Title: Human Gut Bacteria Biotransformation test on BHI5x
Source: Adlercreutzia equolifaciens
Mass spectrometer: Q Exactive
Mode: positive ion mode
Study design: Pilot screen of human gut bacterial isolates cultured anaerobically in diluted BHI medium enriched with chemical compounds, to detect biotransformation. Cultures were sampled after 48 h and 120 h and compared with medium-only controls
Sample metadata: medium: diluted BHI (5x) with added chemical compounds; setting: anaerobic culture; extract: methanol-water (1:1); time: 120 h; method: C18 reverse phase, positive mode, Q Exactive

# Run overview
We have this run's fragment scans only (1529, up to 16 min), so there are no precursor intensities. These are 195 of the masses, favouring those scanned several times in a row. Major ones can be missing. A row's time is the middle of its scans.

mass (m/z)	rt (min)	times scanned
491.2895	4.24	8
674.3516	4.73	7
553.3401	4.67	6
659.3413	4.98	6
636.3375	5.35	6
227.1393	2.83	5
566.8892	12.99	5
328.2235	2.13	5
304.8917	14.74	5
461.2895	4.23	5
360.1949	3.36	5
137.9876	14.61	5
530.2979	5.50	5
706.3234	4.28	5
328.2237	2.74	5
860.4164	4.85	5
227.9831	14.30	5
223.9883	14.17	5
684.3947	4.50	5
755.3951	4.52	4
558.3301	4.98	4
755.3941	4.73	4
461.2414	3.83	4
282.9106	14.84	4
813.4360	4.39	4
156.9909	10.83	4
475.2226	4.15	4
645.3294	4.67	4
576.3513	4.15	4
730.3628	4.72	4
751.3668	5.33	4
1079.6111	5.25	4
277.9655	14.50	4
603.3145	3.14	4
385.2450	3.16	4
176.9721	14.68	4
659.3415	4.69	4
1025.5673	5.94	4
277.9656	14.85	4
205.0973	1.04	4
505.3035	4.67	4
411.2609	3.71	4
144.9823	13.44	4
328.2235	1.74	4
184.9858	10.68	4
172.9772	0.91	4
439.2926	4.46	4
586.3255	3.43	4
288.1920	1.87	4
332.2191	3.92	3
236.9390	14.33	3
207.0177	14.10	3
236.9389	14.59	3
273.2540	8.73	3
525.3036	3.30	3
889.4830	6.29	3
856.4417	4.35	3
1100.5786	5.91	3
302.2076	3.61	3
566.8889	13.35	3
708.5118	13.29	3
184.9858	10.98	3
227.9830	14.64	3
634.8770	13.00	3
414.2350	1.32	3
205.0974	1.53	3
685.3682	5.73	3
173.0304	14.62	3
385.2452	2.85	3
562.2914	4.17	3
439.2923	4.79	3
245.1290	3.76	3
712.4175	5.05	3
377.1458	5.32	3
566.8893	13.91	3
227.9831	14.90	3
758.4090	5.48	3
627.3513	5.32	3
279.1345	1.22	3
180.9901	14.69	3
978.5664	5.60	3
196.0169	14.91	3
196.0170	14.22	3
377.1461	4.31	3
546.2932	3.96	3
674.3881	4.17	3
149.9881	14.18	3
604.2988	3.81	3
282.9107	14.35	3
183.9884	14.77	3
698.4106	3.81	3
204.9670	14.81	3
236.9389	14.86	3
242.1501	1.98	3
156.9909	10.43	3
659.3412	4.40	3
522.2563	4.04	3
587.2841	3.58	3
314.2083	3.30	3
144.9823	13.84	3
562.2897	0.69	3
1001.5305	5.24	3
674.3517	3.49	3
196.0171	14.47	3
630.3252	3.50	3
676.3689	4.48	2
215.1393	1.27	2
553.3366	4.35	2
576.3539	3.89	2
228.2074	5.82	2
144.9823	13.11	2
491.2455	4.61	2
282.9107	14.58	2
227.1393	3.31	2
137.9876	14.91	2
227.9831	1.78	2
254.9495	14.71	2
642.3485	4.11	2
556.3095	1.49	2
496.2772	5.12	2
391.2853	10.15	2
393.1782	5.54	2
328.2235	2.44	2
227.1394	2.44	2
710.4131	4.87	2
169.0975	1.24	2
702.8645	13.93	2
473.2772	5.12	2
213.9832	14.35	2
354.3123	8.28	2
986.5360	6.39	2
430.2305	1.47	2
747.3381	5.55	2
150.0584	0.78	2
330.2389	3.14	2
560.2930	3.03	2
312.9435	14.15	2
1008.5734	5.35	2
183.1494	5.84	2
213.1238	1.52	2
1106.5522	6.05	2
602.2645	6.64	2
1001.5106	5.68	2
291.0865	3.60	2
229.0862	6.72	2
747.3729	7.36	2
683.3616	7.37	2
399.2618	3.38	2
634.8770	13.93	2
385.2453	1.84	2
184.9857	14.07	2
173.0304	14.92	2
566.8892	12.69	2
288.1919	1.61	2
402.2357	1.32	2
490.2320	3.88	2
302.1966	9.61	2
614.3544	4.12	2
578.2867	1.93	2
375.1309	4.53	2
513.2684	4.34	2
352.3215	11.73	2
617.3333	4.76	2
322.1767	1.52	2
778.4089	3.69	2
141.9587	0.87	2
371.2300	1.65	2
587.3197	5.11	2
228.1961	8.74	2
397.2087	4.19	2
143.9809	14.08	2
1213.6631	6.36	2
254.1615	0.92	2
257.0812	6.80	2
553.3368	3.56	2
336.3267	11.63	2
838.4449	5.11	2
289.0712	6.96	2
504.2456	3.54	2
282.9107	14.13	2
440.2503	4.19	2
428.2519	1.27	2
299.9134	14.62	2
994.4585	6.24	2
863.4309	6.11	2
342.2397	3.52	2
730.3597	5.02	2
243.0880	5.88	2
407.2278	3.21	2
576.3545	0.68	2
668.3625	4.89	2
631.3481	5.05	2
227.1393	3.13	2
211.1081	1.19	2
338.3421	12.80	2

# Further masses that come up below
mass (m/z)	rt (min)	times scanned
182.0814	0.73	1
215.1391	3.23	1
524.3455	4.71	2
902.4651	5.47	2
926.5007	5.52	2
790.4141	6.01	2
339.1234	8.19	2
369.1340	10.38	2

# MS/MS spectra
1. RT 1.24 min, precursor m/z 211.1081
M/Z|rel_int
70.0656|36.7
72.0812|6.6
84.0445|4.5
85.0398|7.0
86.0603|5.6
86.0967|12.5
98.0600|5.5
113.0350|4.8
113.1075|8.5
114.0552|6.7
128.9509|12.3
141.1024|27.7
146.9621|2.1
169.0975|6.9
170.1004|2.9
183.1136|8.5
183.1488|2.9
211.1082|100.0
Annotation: Tentatively Cyclic-Pro-hyp, O=C1C2CC(O)CN2C(=O)C2CCCN12 or a related isomer (C10H14N2O3, [M+H]+). Estimated probability 0.69. Class: Carboxylic acids and derivatives.
Peak formulas, by exact mass: 211.1082 precursor | 183.1136 C9H15N2O2+ (loss of CO) | 169.0975 C8H13N2O2+ (loss of C2H2O) | 141.1024 C7H13N2O+ (loss of C3H2O2) | 114.0552 C5H8NO2+ (loss of C5H7NO) | 113.1075 C6H13N2+ (loss of C4H2O3) | 113.0350 C4H5N2O2+ (loss of C6H10O) | 98.0600 C5H8NO+ | 86.0967 C5H12N+ | 86.0603 C4H8NO+ | 85.0398 C3H5N2O+ | 84.0445 C4H6NO+ | 72.0812 C4H10N+ | 70.0656 C4H8N+

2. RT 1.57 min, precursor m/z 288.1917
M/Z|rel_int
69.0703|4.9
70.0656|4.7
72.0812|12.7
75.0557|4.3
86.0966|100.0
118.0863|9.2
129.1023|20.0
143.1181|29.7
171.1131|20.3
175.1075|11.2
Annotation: Tentatively Ile-Gly-Val, CCC(C)C(N)C(=O)NCC(=O)NC(C(=O)O)C(C)C or a related isomer (C13H25N3O4, [M+H]+). Estimated probability 0.57. Class: Polypeptides.
Peak formulas, by exact mass: 175.1075 C7H15N2O3+ | 171.1131 C8H15N2O2+ | 143.1181 C7H15N2O+ | 129.1023 C6H13N2O+ | 118.0863 C5H12NO2+ | 86.0966 C5H12N+ | 75.0557 C2H7N2O+ | 72.0812 C4H10N+ | 70.0656 C4H8N+ | 69.0703 C5H9+

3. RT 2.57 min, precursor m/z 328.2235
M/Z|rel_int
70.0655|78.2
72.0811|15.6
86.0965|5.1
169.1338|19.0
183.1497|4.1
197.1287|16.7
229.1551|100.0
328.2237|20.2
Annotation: Tentatively Diprotin B, CC(C)CC(NC(=O)C1CCCN1C(=O)C(N)C(C)C)C(=O)O or a related isomer (C16H29N3O4, [M+H]+). Estimated probability 0.52. Class: Carboxylic acids and derivatives.
Peak formulas, by exact mass: 328.2237 precursor | 229.1551 C11H21N2O3+ (loss of C5H9NO) | 197.1287 C10H17N2O2+ | 183.1497 C10H19N2O+ | 169.1338 C9H17N2O+ | 86.0965 C5H12N+ | 72.0811 C4H10N+ | 70.0655 C4H8N+
Chance of each structure for C16H29N3O4 [M+H]+: Diprotin B, CC(C)CC(NC(=O)C1CCCN1C(=O)C(N)C(C)C)C(=O)O 0.30 | CCC(C)C(NC(=O)C1CCCN1C(=O)C(N)C(C)C)C(=O)O 0.11 | something else 0.59

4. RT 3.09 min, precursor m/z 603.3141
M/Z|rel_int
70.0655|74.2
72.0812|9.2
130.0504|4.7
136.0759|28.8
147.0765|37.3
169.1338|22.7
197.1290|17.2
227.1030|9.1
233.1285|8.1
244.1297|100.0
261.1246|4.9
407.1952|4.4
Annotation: [M+H]+ of C29H42N6O8; probably CC(C)C(N)C(=O)N1CCCC1C(=O)NC(Cc1ccc(O)cc1)C(=O)N1CCCC1C(=O)NC(CCC(N)=O)C(=O)O or a near isomer. Estimated probability 0.79. Class: Polypeptides.
Peak formulas, by exact mass: 261.1246 C14H17N2O3+ | 244.1297 C10H18N3O4+ | 233.1285 C13H17N2O2+ | 227.1030 C10H15N2O4+ | 197.1290 C10H17N2O2+ | 169.1338 C9H17N2O+ | 147.0765 C5H11N2O3+ | 136.0759 C8H10NO+ | 130.0504 C5H8NO3+ | 72.0812 C4H10N+ | 70.0655 C4H8N+

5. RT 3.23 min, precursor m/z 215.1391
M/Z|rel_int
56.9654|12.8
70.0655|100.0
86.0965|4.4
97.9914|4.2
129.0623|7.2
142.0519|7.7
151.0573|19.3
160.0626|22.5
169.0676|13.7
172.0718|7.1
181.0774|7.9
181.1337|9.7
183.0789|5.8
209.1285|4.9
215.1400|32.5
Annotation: Tentatively H-Pro-Val-OH, CC(C)C(NC(=O)C1CCCN1)C(=O)O or a related isomer (C10H18N2O3, [M+H]+). Estimated probability 0.53. Class: Carboxylic acids and derivatives.
Peak formulas, by exact mass: 215.1400 precursor | 86.0965 C5H12N+ | 70.0655 C4H8N+

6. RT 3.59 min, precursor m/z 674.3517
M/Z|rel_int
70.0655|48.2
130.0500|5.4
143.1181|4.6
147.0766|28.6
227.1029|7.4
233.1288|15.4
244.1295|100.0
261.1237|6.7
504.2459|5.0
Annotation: Tentatively CC(N)C(=O)NC(C(=O)N1CCCC1C(=O)NC(Cc1ccc(O)cc1)C(=O)N1CCCC1C(=O)NC(CCC(N)=O)C(=O)O)C(C)C or a related isomer (C32H47N7O9, [M+H]+). Estimated probability 0.52. Class: Carboxylic acids and derivatives.
Peak formulas, by exact mass: 504.2459 C24H34N5O7+ | 261.1237 C14H17N2O3+ | 244.1295 C10H18N3O4+ | 233.1288 C13H17N2O2+ | 227.1029 C10H15N2O4+ | 147.0766 C5H11N2O3+ | 143.1181 C7H15N2O+ | 130.0500 C5H8NO3+ | 70.0655 C4H8N+
Chance of each structure for C32H47N7O9 [M+H]+: CC(N)C(=O)NC(C(=O)N1CCCC1C(=O)NC(Cc1ccc(O)cc1)C(=O)N1CCCC1C(=O)NC(CCC(N)=O)C(=O)O)C(C)C 0.47 | something else 0.53

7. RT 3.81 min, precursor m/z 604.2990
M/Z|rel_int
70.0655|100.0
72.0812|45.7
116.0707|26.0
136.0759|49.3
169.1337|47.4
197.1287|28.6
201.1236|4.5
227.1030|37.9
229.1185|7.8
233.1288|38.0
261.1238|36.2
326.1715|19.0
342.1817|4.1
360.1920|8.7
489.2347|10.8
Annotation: Tentatively beta-casochemotide-1, CC(C)C(NC(=O)C1CCCN1C(=O)C(N)Cc1ccc(O)cc1)C(=O)NC(CCC(=O)O)C(=O)N1CCCC1C(=O)O or a related isomer (C29H41N5O9, [M+H]+). Estimated probability 0.52. Class: Polypeptides.
Peak formulas, by exact mass: 489.2347 C24H33N4O7+ | 360.1920 C19H26N3O4+ | 342.1817 C19H24N3O3+ | 326.1715 C15H24N3O5+ | 261.1238 C14H17N2O3+ | 233.1288 C13H17N2O2+ | 229.1185 C10H17N2O4+ | 227.1030 C10H15N2O4+ | 201.1236 C9H17N2O3+ | 197.1287 C10H17N2O2+ | 169.1337 C9H17N2O+ | 136.0759 C8H10NO+ | 116.0707 C5H10NO2+ | 72.0812 C4H10N+ | 70.0655 C4H8N+

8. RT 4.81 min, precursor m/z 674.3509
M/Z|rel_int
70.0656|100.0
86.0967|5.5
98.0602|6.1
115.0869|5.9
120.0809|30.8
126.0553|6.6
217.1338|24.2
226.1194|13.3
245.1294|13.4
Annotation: Tentatively CC(C)C(NC(=O)C(CO)NC(=O)C(CCC(N)=O)NC(=O)C1CCCN1C(=O)C1CCCN1C(=O)C(N)Cc1ccccc1)C(=O)O or a related isomer (C32H47N7O9, [M+H]+). Estimated probability 0.70. Class: Polypeptides.
Peak formulas, by exact mass: 245.1294 C14H17N2O2+ | 226.1194 C10H16N3O3+ | 217.1338 C13H17N2O+ | 126.0553 C6H8NO2+ | 120.0809 C8H10N+ | 115.0869 C5H11N2O+ | 98.0602 C5H8NO+ | 86.0967 C5H12N+ | 70.0656 C4H8N+

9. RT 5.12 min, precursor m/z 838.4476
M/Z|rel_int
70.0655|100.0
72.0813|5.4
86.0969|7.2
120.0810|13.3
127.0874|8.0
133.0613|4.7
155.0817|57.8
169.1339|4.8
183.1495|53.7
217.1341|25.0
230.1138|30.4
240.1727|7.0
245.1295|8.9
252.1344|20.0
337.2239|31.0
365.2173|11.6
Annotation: Tentatively CCC(C)C(NC(=O)C1CCCN1C(=O)CNC(=O)C1CCCN1C(=O)C(Cc1ccccc1)NC(=O)C1CCCN1)C(=O)N1CCCC1C(=O)NC(CC(N)=O)C(=O)O or a related isomer (C41H59N9O10, [M+H]+). Estimated probability 0.51. Class: Peptidomimetics.
Peak formulas, by exact mass: 365.2173 C17H33O8+ | 337.2239 C17H29N4O3+ | 252.1344 C12H18N3O3+ | 245.1295 C14H17N2O2+ | 230.1138 C9H16N3O4+ | 217.1341 C13H17N2O+ | 183.1495 C10H19N2O+ | 169.1339 C9H17N2O+ | 155.0817 C7H11N2O2+ | 133.0613 C4H9N2O3+ | 127.0874 C6H11N2O+ | 120.0810 C8H10N+ | 86.0969 C5H12N+ | 72.0813 C4H10N+ | 70.0655 C4H8N+
Chance of each structure for C41H59N9O10 [M+H]+: CCC(C)C(NC(=O)C1CCCN1C(=O)CNC(=O)C1CCCN1C(=O)C(Cc1ccccc1)NC(=O)C1CCCN1)C(=O)N1CCCC1C(=O)NC(CC(N)=O)C(=O)O 0.42 | CC(C)CC(NC(=O)C1CCCN1C(=O)CNC(=O)C1CCCN1C(=O)C(Cc1ccccc1)NC(=O)C1CCCN1)C(=O)N1CCCC1C(=O)NC(CC(N)=O)C(=O)O (in silico) 0.03 | something else 0.55

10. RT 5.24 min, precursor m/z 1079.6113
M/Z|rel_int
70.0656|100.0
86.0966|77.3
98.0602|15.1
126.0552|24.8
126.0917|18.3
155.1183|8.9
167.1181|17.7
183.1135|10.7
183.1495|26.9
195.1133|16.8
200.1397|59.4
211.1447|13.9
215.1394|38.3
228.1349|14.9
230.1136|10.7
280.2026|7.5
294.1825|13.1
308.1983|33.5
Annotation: Tentatively CCC(C)C(NC(=O)C(N)CC(N)=O)C(=O)N1CCCC1C(=O)N1CCCC1C(=O)NC(CC(C)C)C(=O)NC(C(=O)NC(CCC(N)=O)C(=O)NC(C(=O)N1CCCC1C(=O)NC(C(=O)O)C(C)C)C(C)O)C(C)O or a related isomer (C49H82N12O15, [M+H]+). Estimated probability 0.52.
Peak formulas, by exact mass: 308.1983 C18H28O4+• | 294.1825 C15H24N3O3+ | 280.2026 C15H26N3O2+ | 230.1136 C9H16N3O4+ | 228.1349 C10H18N3O3+ | 215.1394 C10H19N2O3+ | 211.1447 C11H19N2O2+ | 200.1397 C9H18N3O2+ | 195.1133 C10H15N2O2+ | 183.1495 C10H19N2O+ | 183.1135 C9H15N2O2+ | 167.1181 C9H15N2O+ | 155.1183 C8H15N2O+ | 126.0917 C7H12NO+ | 126.0552 C6H8NO2+ | 98.0602 C5H8NO+ | 86.0966 C5H12N+ | 70.0656 C4H8N+
Chance of each structure for C49H82N12O15 [M+H]+: CCC(C)C(NC(=O)C(N)CC(N)=O)C(=O)N1CCCC1C(=O)N1CCCC1C(=O)NC(CC(C)C)C(=O)NC(C(=O)NC(CCC(N)=O)C(=O)NC(C(=O)N1CCCC1C(=O)NC(C(=O)O)C(C)C)C(C)O)C(C)O 0.25 | something else 0.75

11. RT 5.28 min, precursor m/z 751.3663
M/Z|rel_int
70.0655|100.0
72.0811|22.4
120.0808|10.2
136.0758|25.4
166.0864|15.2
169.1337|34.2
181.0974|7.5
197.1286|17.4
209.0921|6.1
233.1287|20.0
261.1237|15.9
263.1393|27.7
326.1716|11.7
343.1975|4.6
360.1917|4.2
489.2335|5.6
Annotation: Tentatively CC(C)C(NC(=O)C1CCCN1C(=O)C(N)Cc1ccc(O)cc1)C(=O)NC(CCC(=O)O)C(=O)N1CCCC1C(=O)NC(Cc1ccccc1)C(=O)O or a related isomer (C38H50N6O10, [M+H]+). Estimated probability 0.63. Class: Carboxylic acids and derivatives.
Peak formulas, by exact mass: 489.2335 C24H33N4O7+ | 360.1917 C19H26N3O4+ | 326.1716 C15H24N3O5+ | 263.1393 C14H19N2O3+ | 261.1237 C14H17N2O3+ | 233.1287 C13H17N2O2+ | 209.0921 C10H13N2O3+ | 197.1286 C10H17N2O2+ | 181.0974 C9H13N2O2+ | 169.1337 C9H17N2O+ | 166.0864 C9H12NO2+ | 136.0758 C8H10NO+ | 120.0808 C8H10N+ | 72.0811 C4H10N+ | 70.0655 C4H8N+

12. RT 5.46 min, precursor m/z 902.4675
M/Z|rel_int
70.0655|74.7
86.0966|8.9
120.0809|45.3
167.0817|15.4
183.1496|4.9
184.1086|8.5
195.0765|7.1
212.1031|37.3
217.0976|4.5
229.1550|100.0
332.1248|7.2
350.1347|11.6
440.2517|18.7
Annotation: Tentatively CCC(C)C(NC(=O)C1CCCN1C(=O)C(CC(N)=O)NC(=O)C1CCCN1C(=O)C(NC(=O)C(CC(=O)O)NC(=O)C(CO)NC(=O)C(N)Cc1ccccc1)C(C)CC)C(=O)O or a related isomer (C42H63N9O13, [M+H]+). Estimated probability 0.51. Class: Peptidomimetics.
Peak formulas, by exact mass: 350.1347 C16H20N3O6+ | 332.1248 C16H18N3O5+ | 229.1550 C11H21N2O3+ | 217.0976 C12H13N2O2+ | 212.1031 C9H14N3O3+ | 195.0765 C9H11N2O3+ | 184.1086 C8H14N3O2+ | 183.1496 C10H19N2O+ | 167.0817 C8H11N2O2+ | 120.0809 C8H10N+ | 86.0966 C5H12N+ | 70.0655 C4H8N+
Chance of each structure for C42H63N9O13 [M+H]+: CCC(C)C(NC(=O)C1CCCN1C(=O)C(CC(N)=O)NC(=O)C1CCCN1C(=O)C(NC(=O)C(CC(=O)O)NC(=O)C(CO)NC(=O)C(N)Cc1ccccc1)C(C)CC)C(=O)O 0.28 | CCC(C)C(NC(=O)C(CC(=O)O)NC(=O)C(CO)NC(=O)C(N)Cc1ccccc1)C(=O)N1CCCC1C(=O)NC(CC(N)=O)C(=O)N1CCCC1C(=O)NC(CC(C)C)C(=O)O (in silico) 0.03 | something else 0.69

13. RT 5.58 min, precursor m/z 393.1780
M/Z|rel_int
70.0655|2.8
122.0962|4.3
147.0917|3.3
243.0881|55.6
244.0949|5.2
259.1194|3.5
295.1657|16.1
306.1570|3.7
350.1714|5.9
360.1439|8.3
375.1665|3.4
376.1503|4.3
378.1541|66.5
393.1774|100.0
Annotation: [M+H]+ of C18H24N4O6, probably Cc1cc2c(cc1C)N(CC(O)C(O)C(O)CO)c1[nH]c(=O)[nH]c(=O)c1N2C. Estimated probability 0.72.
Peak formulas, by exact mass: 393.1774 precursor | 378.1541 C17H22N4O6+• | 376.1503 C18H22N3O6+ (loss of NH3) | 375.1665 C18H23N4O5+ (loss of H2O) | 360.1439 C17H20N4O5+• | 350.1714 C17H24N3O5+ (loss of HNCO) | 295.1657 C15H23N2O4+ (loss of C3H2N2O2) | 259.1194 C13H15N4O2+ | 243.0881 C12H11N4O2+ | 147.0917 C9H11N2+ | 122.0962 C8H12N+ | 70.0655 C4H8N+
Chance of each structure for C18H24N4O6 [M+H]+: Cc1cc2c(cc1C)N(CC(O)C(O)C(O)CO)c1[nH]c(=O)[nH]c(=O)c1N2C 0.72 | something else 0.28

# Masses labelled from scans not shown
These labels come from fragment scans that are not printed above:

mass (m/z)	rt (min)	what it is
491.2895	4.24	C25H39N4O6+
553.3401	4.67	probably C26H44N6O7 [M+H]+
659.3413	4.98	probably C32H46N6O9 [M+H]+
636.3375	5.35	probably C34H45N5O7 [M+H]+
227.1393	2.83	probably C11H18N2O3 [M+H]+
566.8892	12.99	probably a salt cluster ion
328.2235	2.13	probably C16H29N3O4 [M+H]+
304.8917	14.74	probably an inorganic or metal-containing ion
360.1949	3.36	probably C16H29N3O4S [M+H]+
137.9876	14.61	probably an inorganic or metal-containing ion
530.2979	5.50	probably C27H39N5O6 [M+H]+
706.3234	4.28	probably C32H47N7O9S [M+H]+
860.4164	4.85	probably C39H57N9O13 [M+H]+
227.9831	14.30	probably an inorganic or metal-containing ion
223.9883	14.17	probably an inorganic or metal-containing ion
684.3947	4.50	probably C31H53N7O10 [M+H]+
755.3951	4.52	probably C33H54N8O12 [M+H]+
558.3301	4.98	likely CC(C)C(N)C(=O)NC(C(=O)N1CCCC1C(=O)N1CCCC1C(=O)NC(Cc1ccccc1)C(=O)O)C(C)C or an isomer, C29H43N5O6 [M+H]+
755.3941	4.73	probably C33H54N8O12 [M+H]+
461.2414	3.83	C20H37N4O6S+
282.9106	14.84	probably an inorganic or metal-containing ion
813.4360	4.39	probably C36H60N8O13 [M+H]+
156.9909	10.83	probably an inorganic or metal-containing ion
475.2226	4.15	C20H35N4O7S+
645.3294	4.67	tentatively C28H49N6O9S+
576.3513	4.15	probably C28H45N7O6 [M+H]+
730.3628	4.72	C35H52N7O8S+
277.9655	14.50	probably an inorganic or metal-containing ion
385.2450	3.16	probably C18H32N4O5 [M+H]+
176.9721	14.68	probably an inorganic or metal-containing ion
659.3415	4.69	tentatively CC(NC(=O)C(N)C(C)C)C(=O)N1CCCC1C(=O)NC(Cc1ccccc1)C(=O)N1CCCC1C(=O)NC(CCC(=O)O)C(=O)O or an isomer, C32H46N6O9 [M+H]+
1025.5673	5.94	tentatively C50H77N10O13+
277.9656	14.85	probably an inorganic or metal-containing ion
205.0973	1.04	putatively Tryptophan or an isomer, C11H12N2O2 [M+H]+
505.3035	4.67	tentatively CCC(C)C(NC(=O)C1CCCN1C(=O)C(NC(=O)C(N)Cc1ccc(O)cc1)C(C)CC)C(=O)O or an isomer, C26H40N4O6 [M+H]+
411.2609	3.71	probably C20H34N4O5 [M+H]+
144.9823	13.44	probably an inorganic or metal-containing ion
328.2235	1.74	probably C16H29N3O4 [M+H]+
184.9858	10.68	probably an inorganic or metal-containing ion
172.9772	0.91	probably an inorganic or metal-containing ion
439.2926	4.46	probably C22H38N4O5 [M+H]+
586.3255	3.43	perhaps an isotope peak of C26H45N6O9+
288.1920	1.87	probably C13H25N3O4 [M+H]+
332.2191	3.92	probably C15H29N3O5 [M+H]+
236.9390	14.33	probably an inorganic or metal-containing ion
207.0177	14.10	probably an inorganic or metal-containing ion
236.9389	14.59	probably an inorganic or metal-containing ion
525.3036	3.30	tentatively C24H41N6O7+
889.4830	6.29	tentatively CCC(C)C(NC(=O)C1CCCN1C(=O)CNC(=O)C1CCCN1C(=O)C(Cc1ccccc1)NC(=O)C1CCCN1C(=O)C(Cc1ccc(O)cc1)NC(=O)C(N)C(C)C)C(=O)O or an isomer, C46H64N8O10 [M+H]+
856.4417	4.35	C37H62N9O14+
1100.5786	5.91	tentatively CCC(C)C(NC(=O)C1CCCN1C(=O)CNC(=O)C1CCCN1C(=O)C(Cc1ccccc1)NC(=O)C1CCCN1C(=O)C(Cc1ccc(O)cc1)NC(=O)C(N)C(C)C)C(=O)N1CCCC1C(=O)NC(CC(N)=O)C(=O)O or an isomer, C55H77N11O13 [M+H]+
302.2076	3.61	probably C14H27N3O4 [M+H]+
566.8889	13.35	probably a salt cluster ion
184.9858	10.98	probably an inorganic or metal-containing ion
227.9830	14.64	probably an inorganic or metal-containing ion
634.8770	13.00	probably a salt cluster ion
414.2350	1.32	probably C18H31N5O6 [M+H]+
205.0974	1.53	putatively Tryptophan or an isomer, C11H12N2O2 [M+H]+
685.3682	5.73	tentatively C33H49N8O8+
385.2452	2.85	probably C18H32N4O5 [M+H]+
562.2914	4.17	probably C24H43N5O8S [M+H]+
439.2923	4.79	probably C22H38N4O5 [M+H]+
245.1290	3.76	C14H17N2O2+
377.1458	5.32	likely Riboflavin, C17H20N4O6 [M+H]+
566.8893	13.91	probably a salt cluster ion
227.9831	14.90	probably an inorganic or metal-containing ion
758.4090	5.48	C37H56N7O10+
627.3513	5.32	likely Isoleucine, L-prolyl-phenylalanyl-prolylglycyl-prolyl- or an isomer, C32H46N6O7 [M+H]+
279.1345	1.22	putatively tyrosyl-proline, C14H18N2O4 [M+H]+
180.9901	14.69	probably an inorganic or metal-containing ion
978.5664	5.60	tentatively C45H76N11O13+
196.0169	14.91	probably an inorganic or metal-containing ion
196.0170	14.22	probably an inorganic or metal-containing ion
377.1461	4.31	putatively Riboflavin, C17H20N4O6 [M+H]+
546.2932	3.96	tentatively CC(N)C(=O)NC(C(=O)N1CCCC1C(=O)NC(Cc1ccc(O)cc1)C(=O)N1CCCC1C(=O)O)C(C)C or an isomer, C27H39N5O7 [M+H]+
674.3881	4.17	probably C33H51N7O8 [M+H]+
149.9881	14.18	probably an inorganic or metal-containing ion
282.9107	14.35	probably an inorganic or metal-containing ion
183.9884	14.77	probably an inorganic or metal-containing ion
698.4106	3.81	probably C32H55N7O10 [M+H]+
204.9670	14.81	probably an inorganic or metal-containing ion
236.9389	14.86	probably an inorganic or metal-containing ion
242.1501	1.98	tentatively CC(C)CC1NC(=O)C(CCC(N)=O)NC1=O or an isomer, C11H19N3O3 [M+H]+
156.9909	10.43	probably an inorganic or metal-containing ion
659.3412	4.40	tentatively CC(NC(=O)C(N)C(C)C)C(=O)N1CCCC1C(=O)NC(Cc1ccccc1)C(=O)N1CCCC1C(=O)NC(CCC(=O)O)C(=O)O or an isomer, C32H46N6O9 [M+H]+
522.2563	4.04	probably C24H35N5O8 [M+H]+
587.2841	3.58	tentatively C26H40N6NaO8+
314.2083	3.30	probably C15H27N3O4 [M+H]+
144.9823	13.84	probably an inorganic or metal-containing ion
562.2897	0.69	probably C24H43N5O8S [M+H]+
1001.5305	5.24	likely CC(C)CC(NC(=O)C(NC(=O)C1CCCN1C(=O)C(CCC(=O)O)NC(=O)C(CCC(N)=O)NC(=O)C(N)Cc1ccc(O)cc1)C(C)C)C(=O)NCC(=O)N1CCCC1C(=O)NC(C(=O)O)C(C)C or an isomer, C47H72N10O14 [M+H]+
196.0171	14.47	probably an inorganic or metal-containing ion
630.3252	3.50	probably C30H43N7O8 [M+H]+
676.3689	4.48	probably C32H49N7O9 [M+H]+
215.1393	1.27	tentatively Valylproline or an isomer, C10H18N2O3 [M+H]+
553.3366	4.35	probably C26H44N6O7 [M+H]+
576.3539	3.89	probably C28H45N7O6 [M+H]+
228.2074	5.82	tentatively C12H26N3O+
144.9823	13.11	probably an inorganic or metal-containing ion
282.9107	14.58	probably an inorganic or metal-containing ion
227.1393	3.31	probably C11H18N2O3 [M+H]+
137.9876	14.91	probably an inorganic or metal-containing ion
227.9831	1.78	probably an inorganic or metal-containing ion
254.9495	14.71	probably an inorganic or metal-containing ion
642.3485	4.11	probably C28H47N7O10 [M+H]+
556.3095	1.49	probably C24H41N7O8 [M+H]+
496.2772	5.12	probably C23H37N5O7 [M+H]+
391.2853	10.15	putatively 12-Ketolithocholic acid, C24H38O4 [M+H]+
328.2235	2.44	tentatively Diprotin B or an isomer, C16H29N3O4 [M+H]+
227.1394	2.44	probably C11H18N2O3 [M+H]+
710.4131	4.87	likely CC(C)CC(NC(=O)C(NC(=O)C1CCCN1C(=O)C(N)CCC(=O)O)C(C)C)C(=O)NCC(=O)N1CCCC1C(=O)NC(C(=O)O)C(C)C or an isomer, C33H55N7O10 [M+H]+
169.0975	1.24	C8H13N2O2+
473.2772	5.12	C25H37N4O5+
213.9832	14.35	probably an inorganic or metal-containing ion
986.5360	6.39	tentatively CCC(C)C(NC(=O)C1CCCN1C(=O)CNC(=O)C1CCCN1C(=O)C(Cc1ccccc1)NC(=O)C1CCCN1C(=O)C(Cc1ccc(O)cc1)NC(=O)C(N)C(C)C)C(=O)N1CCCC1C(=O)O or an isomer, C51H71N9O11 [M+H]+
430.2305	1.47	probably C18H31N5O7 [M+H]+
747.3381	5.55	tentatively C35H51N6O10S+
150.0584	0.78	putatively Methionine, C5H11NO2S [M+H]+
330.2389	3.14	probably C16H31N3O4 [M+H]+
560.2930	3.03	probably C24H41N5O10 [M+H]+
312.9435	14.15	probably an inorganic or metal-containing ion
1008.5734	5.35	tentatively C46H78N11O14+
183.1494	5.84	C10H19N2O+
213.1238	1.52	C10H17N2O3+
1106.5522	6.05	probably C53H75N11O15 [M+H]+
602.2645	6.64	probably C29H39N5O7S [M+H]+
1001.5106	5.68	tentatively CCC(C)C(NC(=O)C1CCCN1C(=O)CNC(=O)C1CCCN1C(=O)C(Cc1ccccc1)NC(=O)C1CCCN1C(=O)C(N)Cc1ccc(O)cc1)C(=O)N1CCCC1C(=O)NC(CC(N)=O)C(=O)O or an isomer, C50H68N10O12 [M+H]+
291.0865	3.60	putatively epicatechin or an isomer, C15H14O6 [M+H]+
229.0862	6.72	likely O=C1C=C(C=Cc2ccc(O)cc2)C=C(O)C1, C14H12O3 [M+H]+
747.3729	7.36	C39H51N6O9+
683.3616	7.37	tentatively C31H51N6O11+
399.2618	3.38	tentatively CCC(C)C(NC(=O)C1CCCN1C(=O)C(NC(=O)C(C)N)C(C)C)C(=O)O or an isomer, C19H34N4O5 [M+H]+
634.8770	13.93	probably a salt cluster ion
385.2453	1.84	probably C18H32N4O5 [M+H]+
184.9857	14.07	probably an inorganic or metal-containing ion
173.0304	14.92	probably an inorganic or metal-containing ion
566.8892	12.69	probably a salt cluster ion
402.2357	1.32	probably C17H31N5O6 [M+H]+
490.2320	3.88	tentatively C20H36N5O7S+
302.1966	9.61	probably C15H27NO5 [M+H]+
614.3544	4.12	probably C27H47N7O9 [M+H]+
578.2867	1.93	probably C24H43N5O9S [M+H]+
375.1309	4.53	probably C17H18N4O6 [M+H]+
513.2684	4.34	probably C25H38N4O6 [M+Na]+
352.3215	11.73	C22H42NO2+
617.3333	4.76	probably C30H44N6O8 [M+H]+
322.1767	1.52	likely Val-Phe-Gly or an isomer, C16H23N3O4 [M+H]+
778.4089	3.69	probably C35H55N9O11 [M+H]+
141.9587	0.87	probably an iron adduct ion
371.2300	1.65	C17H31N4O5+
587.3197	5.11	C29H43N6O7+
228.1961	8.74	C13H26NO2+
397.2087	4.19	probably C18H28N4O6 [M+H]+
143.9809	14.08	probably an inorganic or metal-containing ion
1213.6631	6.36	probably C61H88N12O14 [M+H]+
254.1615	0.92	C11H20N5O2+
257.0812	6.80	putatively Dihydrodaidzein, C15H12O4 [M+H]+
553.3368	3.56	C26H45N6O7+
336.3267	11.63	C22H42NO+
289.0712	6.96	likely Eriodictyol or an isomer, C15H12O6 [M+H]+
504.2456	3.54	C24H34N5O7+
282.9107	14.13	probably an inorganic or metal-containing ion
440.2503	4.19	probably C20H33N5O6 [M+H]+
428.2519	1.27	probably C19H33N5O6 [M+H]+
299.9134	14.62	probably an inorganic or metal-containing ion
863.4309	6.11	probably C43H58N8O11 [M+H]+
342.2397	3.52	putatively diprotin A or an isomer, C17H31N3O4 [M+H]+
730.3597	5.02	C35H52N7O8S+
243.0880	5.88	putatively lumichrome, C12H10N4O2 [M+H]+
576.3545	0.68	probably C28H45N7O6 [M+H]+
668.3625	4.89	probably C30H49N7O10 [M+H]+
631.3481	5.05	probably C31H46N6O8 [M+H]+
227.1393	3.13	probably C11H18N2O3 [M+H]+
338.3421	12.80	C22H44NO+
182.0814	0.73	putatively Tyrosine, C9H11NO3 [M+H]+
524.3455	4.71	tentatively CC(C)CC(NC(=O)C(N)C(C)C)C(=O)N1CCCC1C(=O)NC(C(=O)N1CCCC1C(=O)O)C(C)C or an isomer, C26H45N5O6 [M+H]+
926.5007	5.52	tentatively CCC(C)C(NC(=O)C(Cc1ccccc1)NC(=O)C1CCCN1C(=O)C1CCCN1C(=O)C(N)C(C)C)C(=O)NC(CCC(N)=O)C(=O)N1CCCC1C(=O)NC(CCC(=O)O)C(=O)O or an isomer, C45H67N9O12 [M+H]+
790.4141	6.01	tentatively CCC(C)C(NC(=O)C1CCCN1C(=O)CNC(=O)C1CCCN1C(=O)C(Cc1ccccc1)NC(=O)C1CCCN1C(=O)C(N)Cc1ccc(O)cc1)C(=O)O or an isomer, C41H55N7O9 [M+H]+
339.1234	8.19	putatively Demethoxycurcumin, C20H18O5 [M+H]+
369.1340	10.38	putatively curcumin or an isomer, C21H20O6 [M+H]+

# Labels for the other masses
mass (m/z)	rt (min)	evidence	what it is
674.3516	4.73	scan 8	tentatively CC(C)C(NC(=O)C(CO)NC(=O)C(CCC(N)=O)NC(=O)C1CCCN1C(=O)C1CCCN1C(=O)C(N)Cc1ccccc1)C(=O)O or an isomer, C32H47N7O9 [M+H]+
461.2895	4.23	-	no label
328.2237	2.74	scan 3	tentatively Diprotin B or an isomer, C16H29N3O4 [M+H]+
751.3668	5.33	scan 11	tentatively CC(C)C(NC(=O)C1CCCN1C(=O)C(N)Cc1ccc(O)cc1)C(=O)NC(CCC(=O)O)C(=O)N1CCCC1C(=O)NC(Cc1ccccc1)C(=O)O or an isomer, C38H50N6O10 [M+H]+
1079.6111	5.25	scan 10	tentatively CCC(C)C(NC(=O)C(N)CC(N)=O)C(=O)N1CCCC1C(=O)N1CCCC1C(=O)NC(CC(C)C)C(=O)NC(C(=O)NC(CCC(N)=O)C(=O)NC(C(=O)N1CCCC1C(=O)NC(C(=O)O)C(C)C)C(C)O)C(C)O or an isomer, C49H82N12O15 [M+H]+
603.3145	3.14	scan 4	likely CC(C)C(N)C(=O)N1CCCC1C(=O)NC(Cc1ccc(O)cc1)C(=O)N1CCCC1C(=O)NC(CCC(N)=O)C(=O)O or an isomer, C29H42N6O8 [M+H]+
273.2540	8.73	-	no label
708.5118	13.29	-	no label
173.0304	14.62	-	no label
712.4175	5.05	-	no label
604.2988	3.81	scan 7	tentatively beta-casochemotide-1 or an isomer, C29H41N5O9 [M+H]+
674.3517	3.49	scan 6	tentatively CC(N)C(=O)NC(C(=O)N1CCCC1C(=O)NC(Cc1ccc(O)cc1)C(=O)N1CCCC1C(=O)NC(CCC(N)=O)C(=O)O)C(C)C or an isomer, C32H47N7O9 [M+H]+
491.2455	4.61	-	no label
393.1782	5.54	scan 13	likely Cc1cc2c(cc1C)N(CC(O)C(O)C(O)CO)c1[nH]c(=O)[nH]c(=O)c1N2C, C18H24N4O6 [M+H]+
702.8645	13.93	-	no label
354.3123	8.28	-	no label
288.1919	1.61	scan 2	tentatively Ile-Gly-Val or an isomer, C13H25N3O4 [M+H]+
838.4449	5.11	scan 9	tentatively CCC(C)C(NC(=O)C1CCCN1C(=O)CNC(=O)C1CCCN1C(=O)C(Cc1ccccc1)NC(=O)C1CCCN1)C(=O)N1CCCC1C(=O)NC(CC(N)=O)C(=O)O or an isomer, C41H59N9O10 [M+H]+
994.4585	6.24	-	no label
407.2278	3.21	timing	probably [M+Na]+ of the molecule that gives 385.2450 (C18H32N4O5)
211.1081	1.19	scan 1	tentatively Cyclic-Pro-hyp or an isomer, C10H14N2O3 [M+H]+
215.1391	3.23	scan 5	tentatively H-Pro-Val-OH or an isomer, C10H18N2O3 [M+H]+
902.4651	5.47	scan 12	tentatively CCC(C)C(NC(=O)C1CCCN1C(=O)C(CC(N)=O)NC(=O)C1CCCN1C(=O)C(NC(=O)C(CC(=O)O)NC(=O)C(CO)NC(=O)C(N)Cc1ccccc1)C(C)CC)C(=O)O or an isomer, C42H63N9O13 [M+H]+

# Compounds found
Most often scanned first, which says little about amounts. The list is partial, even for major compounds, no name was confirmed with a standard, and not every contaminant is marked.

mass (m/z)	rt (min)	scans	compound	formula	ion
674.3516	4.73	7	tentatively CC(C)C(NC(=O)C(CO)NC(=O)C(CCC(N)=O)NC(=O)C1CCCN1C(=O)C1CCCN1C(=O)C(N)Cc1ccccc1)C(=O)O or an isomer	C32H47N7O9	[M+H]+
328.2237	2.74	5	tentatively Diprotin B or an isomer	C16H29N3O4	[M+H]+
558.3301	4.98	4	likely CC(C)C(N)C(=O)NC(C(=O)N1CCCC1C(=O)N1CCCC1C(=O)NC(Cc1ccccc1)C(=O)O)C(C)C or an isomer	C29H43N5O6	[M+H]+
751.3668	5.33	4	tentatively CC(C)C(NC(=O)C1CCCN1C(=O)C(N)Cc1ccc(O)cc1)C(=O)NC(CCC(=O)O)C(=O)N1CCCC1C(=O)NC(Cc1ccccc1)C(=O)O or an isomer	C38H50N6O10	[M+H]+
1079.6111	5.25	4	tentatively CCC(C)C(NC(=O)C(N)CC(N)=O)C(=O)N1CCCC1C(=O)N1CCCC1C(=O)NC(CC(C)C)C(=O)NC(C(=O)NC(CCC(N)=O)C(=O)NC(C(=O)N1CCCC1C(=O)NC(C(=O)O)C(C)C)C(C)O)C(C)O or an isomer	C49H82N12O15	[M+H]+
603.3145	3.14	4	likely CC(C)C(N)C(=O)N1CCCC1C(=O)NC(Cc1ccc(O)cc1)C(=O)N1CCCC1C(=O)NC(CCC(N)=O)C(=O)O or an isomer	C29H42N6O8	[M+H]+
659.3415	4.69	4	tentatively CC(NC(=O)C(N)C(C)C)C(=O)N1CCCC1C(=O)NC(Cc1ccccc1)C(=O)N1CCCC1C(=O)NC(CCC(=O)O)C(=O)O or an isomer	C32H46N6O9	[M+H]+
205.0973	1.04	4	putatively Tryptophan or an isomer	C11H12N2O2	[M+H]+
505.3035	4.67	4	tentatively CCC(C)C(NC(=O)C1CCCN1C(=O)C(NC(=O)C(N)Cc1ccc(O)cc1)C(C)CC)C(=O)O or an isomer	C26H40N4O6	[M+H]+
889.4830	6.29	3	tentatively CCC(C)C(NC(=O)C1CCCN1C(=O)CNC(=O)C1CCCN1C(=O)C(Cc1ccccc1)NC(=O)C1CCCN1C(=O)C(Cc1ccc(O)cc1)NC(=O)C(N)C(C)C)C(=O)O or an isomer	C46H64N8O10	[M+H]+
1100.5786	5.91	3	tentatively CCC(C)C(NC(=O)C1CCCN1C(=O)CNC(=O)C1CCCN1C(=O)C(Cc1ccccc1)NC(=O)C1CCCN1C(=O)C(Cc1ccc(O)cc1)NC(=O)C(N)C(C)C)C(=O)N1CCCC1C(=O)NC(CC(N)=O)C(=O)O or an isomer	C55H77N11O13	[M+H]+
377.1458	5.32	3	likely Riboflavin	C17H20N4O6	[M+H]+
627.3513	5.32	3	likely Isoleucine, L-prolyl-phenylalanyl-prolylglycyl-prolyl- or an isomer	C32H46N6O7	[M+H]+
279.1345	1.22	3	putatively tyrosyl-proline	C14H18N2O4	[M+H]+
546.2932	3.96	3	tentatively CC(N)C(=O)NC(C(=O)N1CCCC1C(=O)NC(Cc1ccc(O)cc1)C(=O)N1CCCC1C(=O)O)C(C)C or an isomer	C27H39N5O7	[M+H]+
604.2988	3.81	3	tentatively beta-casochemotide-1 or an isomer	C29H41N5O9	[M+H]+
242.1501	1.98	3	tentatively CC(C)CC1NC(=O)C(CCC(N)=O)NC1=O or an isomer	C11H19N3O3	[M+H]+
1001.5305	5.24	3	likely CC(C)CC(NC(=O)C(NC(=O)C1CCCN1C(=O)C(CCC(=O)O)NC(=O)C(CCC(N)=O)NC(=O)C(N)Cc1ccc(O)cc1)C(C)C)C(=O)NCC(=O)N1CCCC1C(=O)NC(C(=O)O)C(C)C or an isomer	C47H72N10O14	[M+H]+
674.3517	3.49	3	tentatively CC(N)C(=O)NC(C(=O)N1CCCC1C(=O)NC(Cc1ccc(O)cc1)C(=O)N1CCCC1C(=O)NC(CCC(N)=O)C(=O)O)C(C)C or an isomer	C32H47N7O9	[M+H]+
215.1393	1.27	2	tentatively Valylproline or an isomer	C10H18N2O3	[M+H]+
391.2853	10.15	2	putatively 12-Ketolithocholic acid	C24H38O4	[M+H]+
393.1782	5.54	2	likely Cc1cc2c(cc1C)N(CC(O)C(O)C(O)CO)c1[nH]c(=O)[nH]c(=O)c1N2C	C18H24N4O6	[M+H]+
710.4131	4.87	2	likely CC(C)CC(NC(=O)C(NC(=O)C1CCCN1C(=O)C(N)CCC(=O)O)C(C)C)C(=O)NCC(=O)N1CCCC1C(=O)NC(C(=O)O)C(C)C or an isomer	C33H55N7O10	[M+H]+
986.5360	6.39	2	tentatively CCC(C)C(NC(=O)C1CCCN1C(=O)CNC(=O)C1CCCN1C(=O)C(Cc1ccccc1)NC(=O)C1CCCN1C(=O)C(Cc1ccc(O)cc1)NC(=O)C(N)C(C)C)C(=O)N1CCCC1C(=O)O or an isomer	C51H71N9O11	[M+H]+
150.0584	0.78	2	putatively Methionine	C5H11NO2S	[M+H]+
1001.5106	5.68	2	tentatively CCC(C)C(NC(=O)C1CCCN1C(=O)CNC(=O)C1CCCN1C(=O)C(Cc1ccccc1)NC(=O)C1CCCN1C(=O)C(N)Cc1ccc(O)cc1)C(=O)N1CCCC1C(=O)NC(CC(N)=O)C(=O)O or an isomer	C50H68N10O12	[M+H]+
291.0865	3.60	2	putatively epicatechin or an isomer	C15H14O6	[M+H]+
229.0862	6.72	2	likely O=C1C=C(C=Cc2ccc(O)cc2)C=C(O)C1	C14H12O3	[M+H]+
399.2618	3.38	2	tentatively CCC(C)C(NC(=O)C1CCCN1C(=O)C(NC(=O)C(C)N)C(C)C)C(=O)O or an isomer	C19H34N4O5	[M+H]+
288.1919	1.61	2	tentatively Ile-Gly-Val or an isomer	C13H25N3O4	[M+H]+
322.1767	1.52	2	likely Val-Phe-Gly or an isomer	C16H23N3O4	[M+H]+
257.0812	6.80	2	putatively Dihydrodaidzein	C15H12O4	[M+H]+
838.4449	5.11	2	tentatively CCC(C)C(NC(=O)C1CCCN1C(=O)CNC(=O)C1CCCN1C(=O)C(Cc1ccccc1)NC(=O)C1CCCN1)C(=O)N1CCCC1C(=O)NC(CC(N)=O)C(=O)O or an isomer	C41H59N9O10	[M+H]+
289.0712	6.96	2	likely Eriodictyol or an isomer	C15H12O6	[M+H]+
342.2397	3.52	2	putatively diprotin A or an isomer	C17H31N3O4	[M+H]+
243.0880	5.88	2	putatively lumichrome	C12H10N4O2	[M+H]+
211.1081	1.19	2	tentatively Cyclic-Pro-hyp or an isomer	C10H14N2O3	[M+H]+
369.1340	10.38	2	putatively curcumin or an isomer	C21H20O6	[M+H]+
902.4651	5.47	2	tentatively CCC(C)C(NC(=O)C1CCCN1C(=O)C(CC(N)=O)NC(=O)C1CCCN1C(=O)C(NC(=O)C(CC(=O)O)NC(=O)C(CO)NC(=O)C(N)Cc1ccccc1)C(C)CC)C(=O)O or an isomer	C42H63N9O13	[M+H]+
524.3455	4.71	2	tentatively CC(C)CC(NC(=O)C(N)C(C)C)C(=O)N1CCCC1C(=O)NC(C(=O)N1CCCC1C(=O)O)C(C)C or an isomer	C26H45N5O6	[M+H]+
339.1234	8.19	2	putatively Demethoxycurcumin	C20H18O5	[M+H]+
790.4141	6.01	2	tentatively CCC(C)C(NC(=O)C1CCCN1C(=O)CNC(=O)C1CCCN1C(=O)C(Cc1ccccc1)NC(=O)C1CCCN1C(=O)C(N)Cc1ccc(O)cc1)C(=O)O or an isomer	C41H55N7O9	[M+H]+
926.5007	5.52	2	tentatively CCC(C)C(NC(=O)C(Cc1ccccc1)NC(=O)C1CCCN1C(=O)C1CCCN1C(=O)C(N)C(C)C)C(=O)NC(CCC(N)=O)C(=O)N1CCCC1C(=O)NC(CCC(=O)O)C(=O)O or an isomer	C45H67N9O12	[M+H]+
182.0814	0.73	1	putatively Tyrosine	C9H11NO3	[M+H]+
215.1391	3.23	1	tentatively H-Pro-Val-OH or an isomer	C10H18N2O3	[M+H]+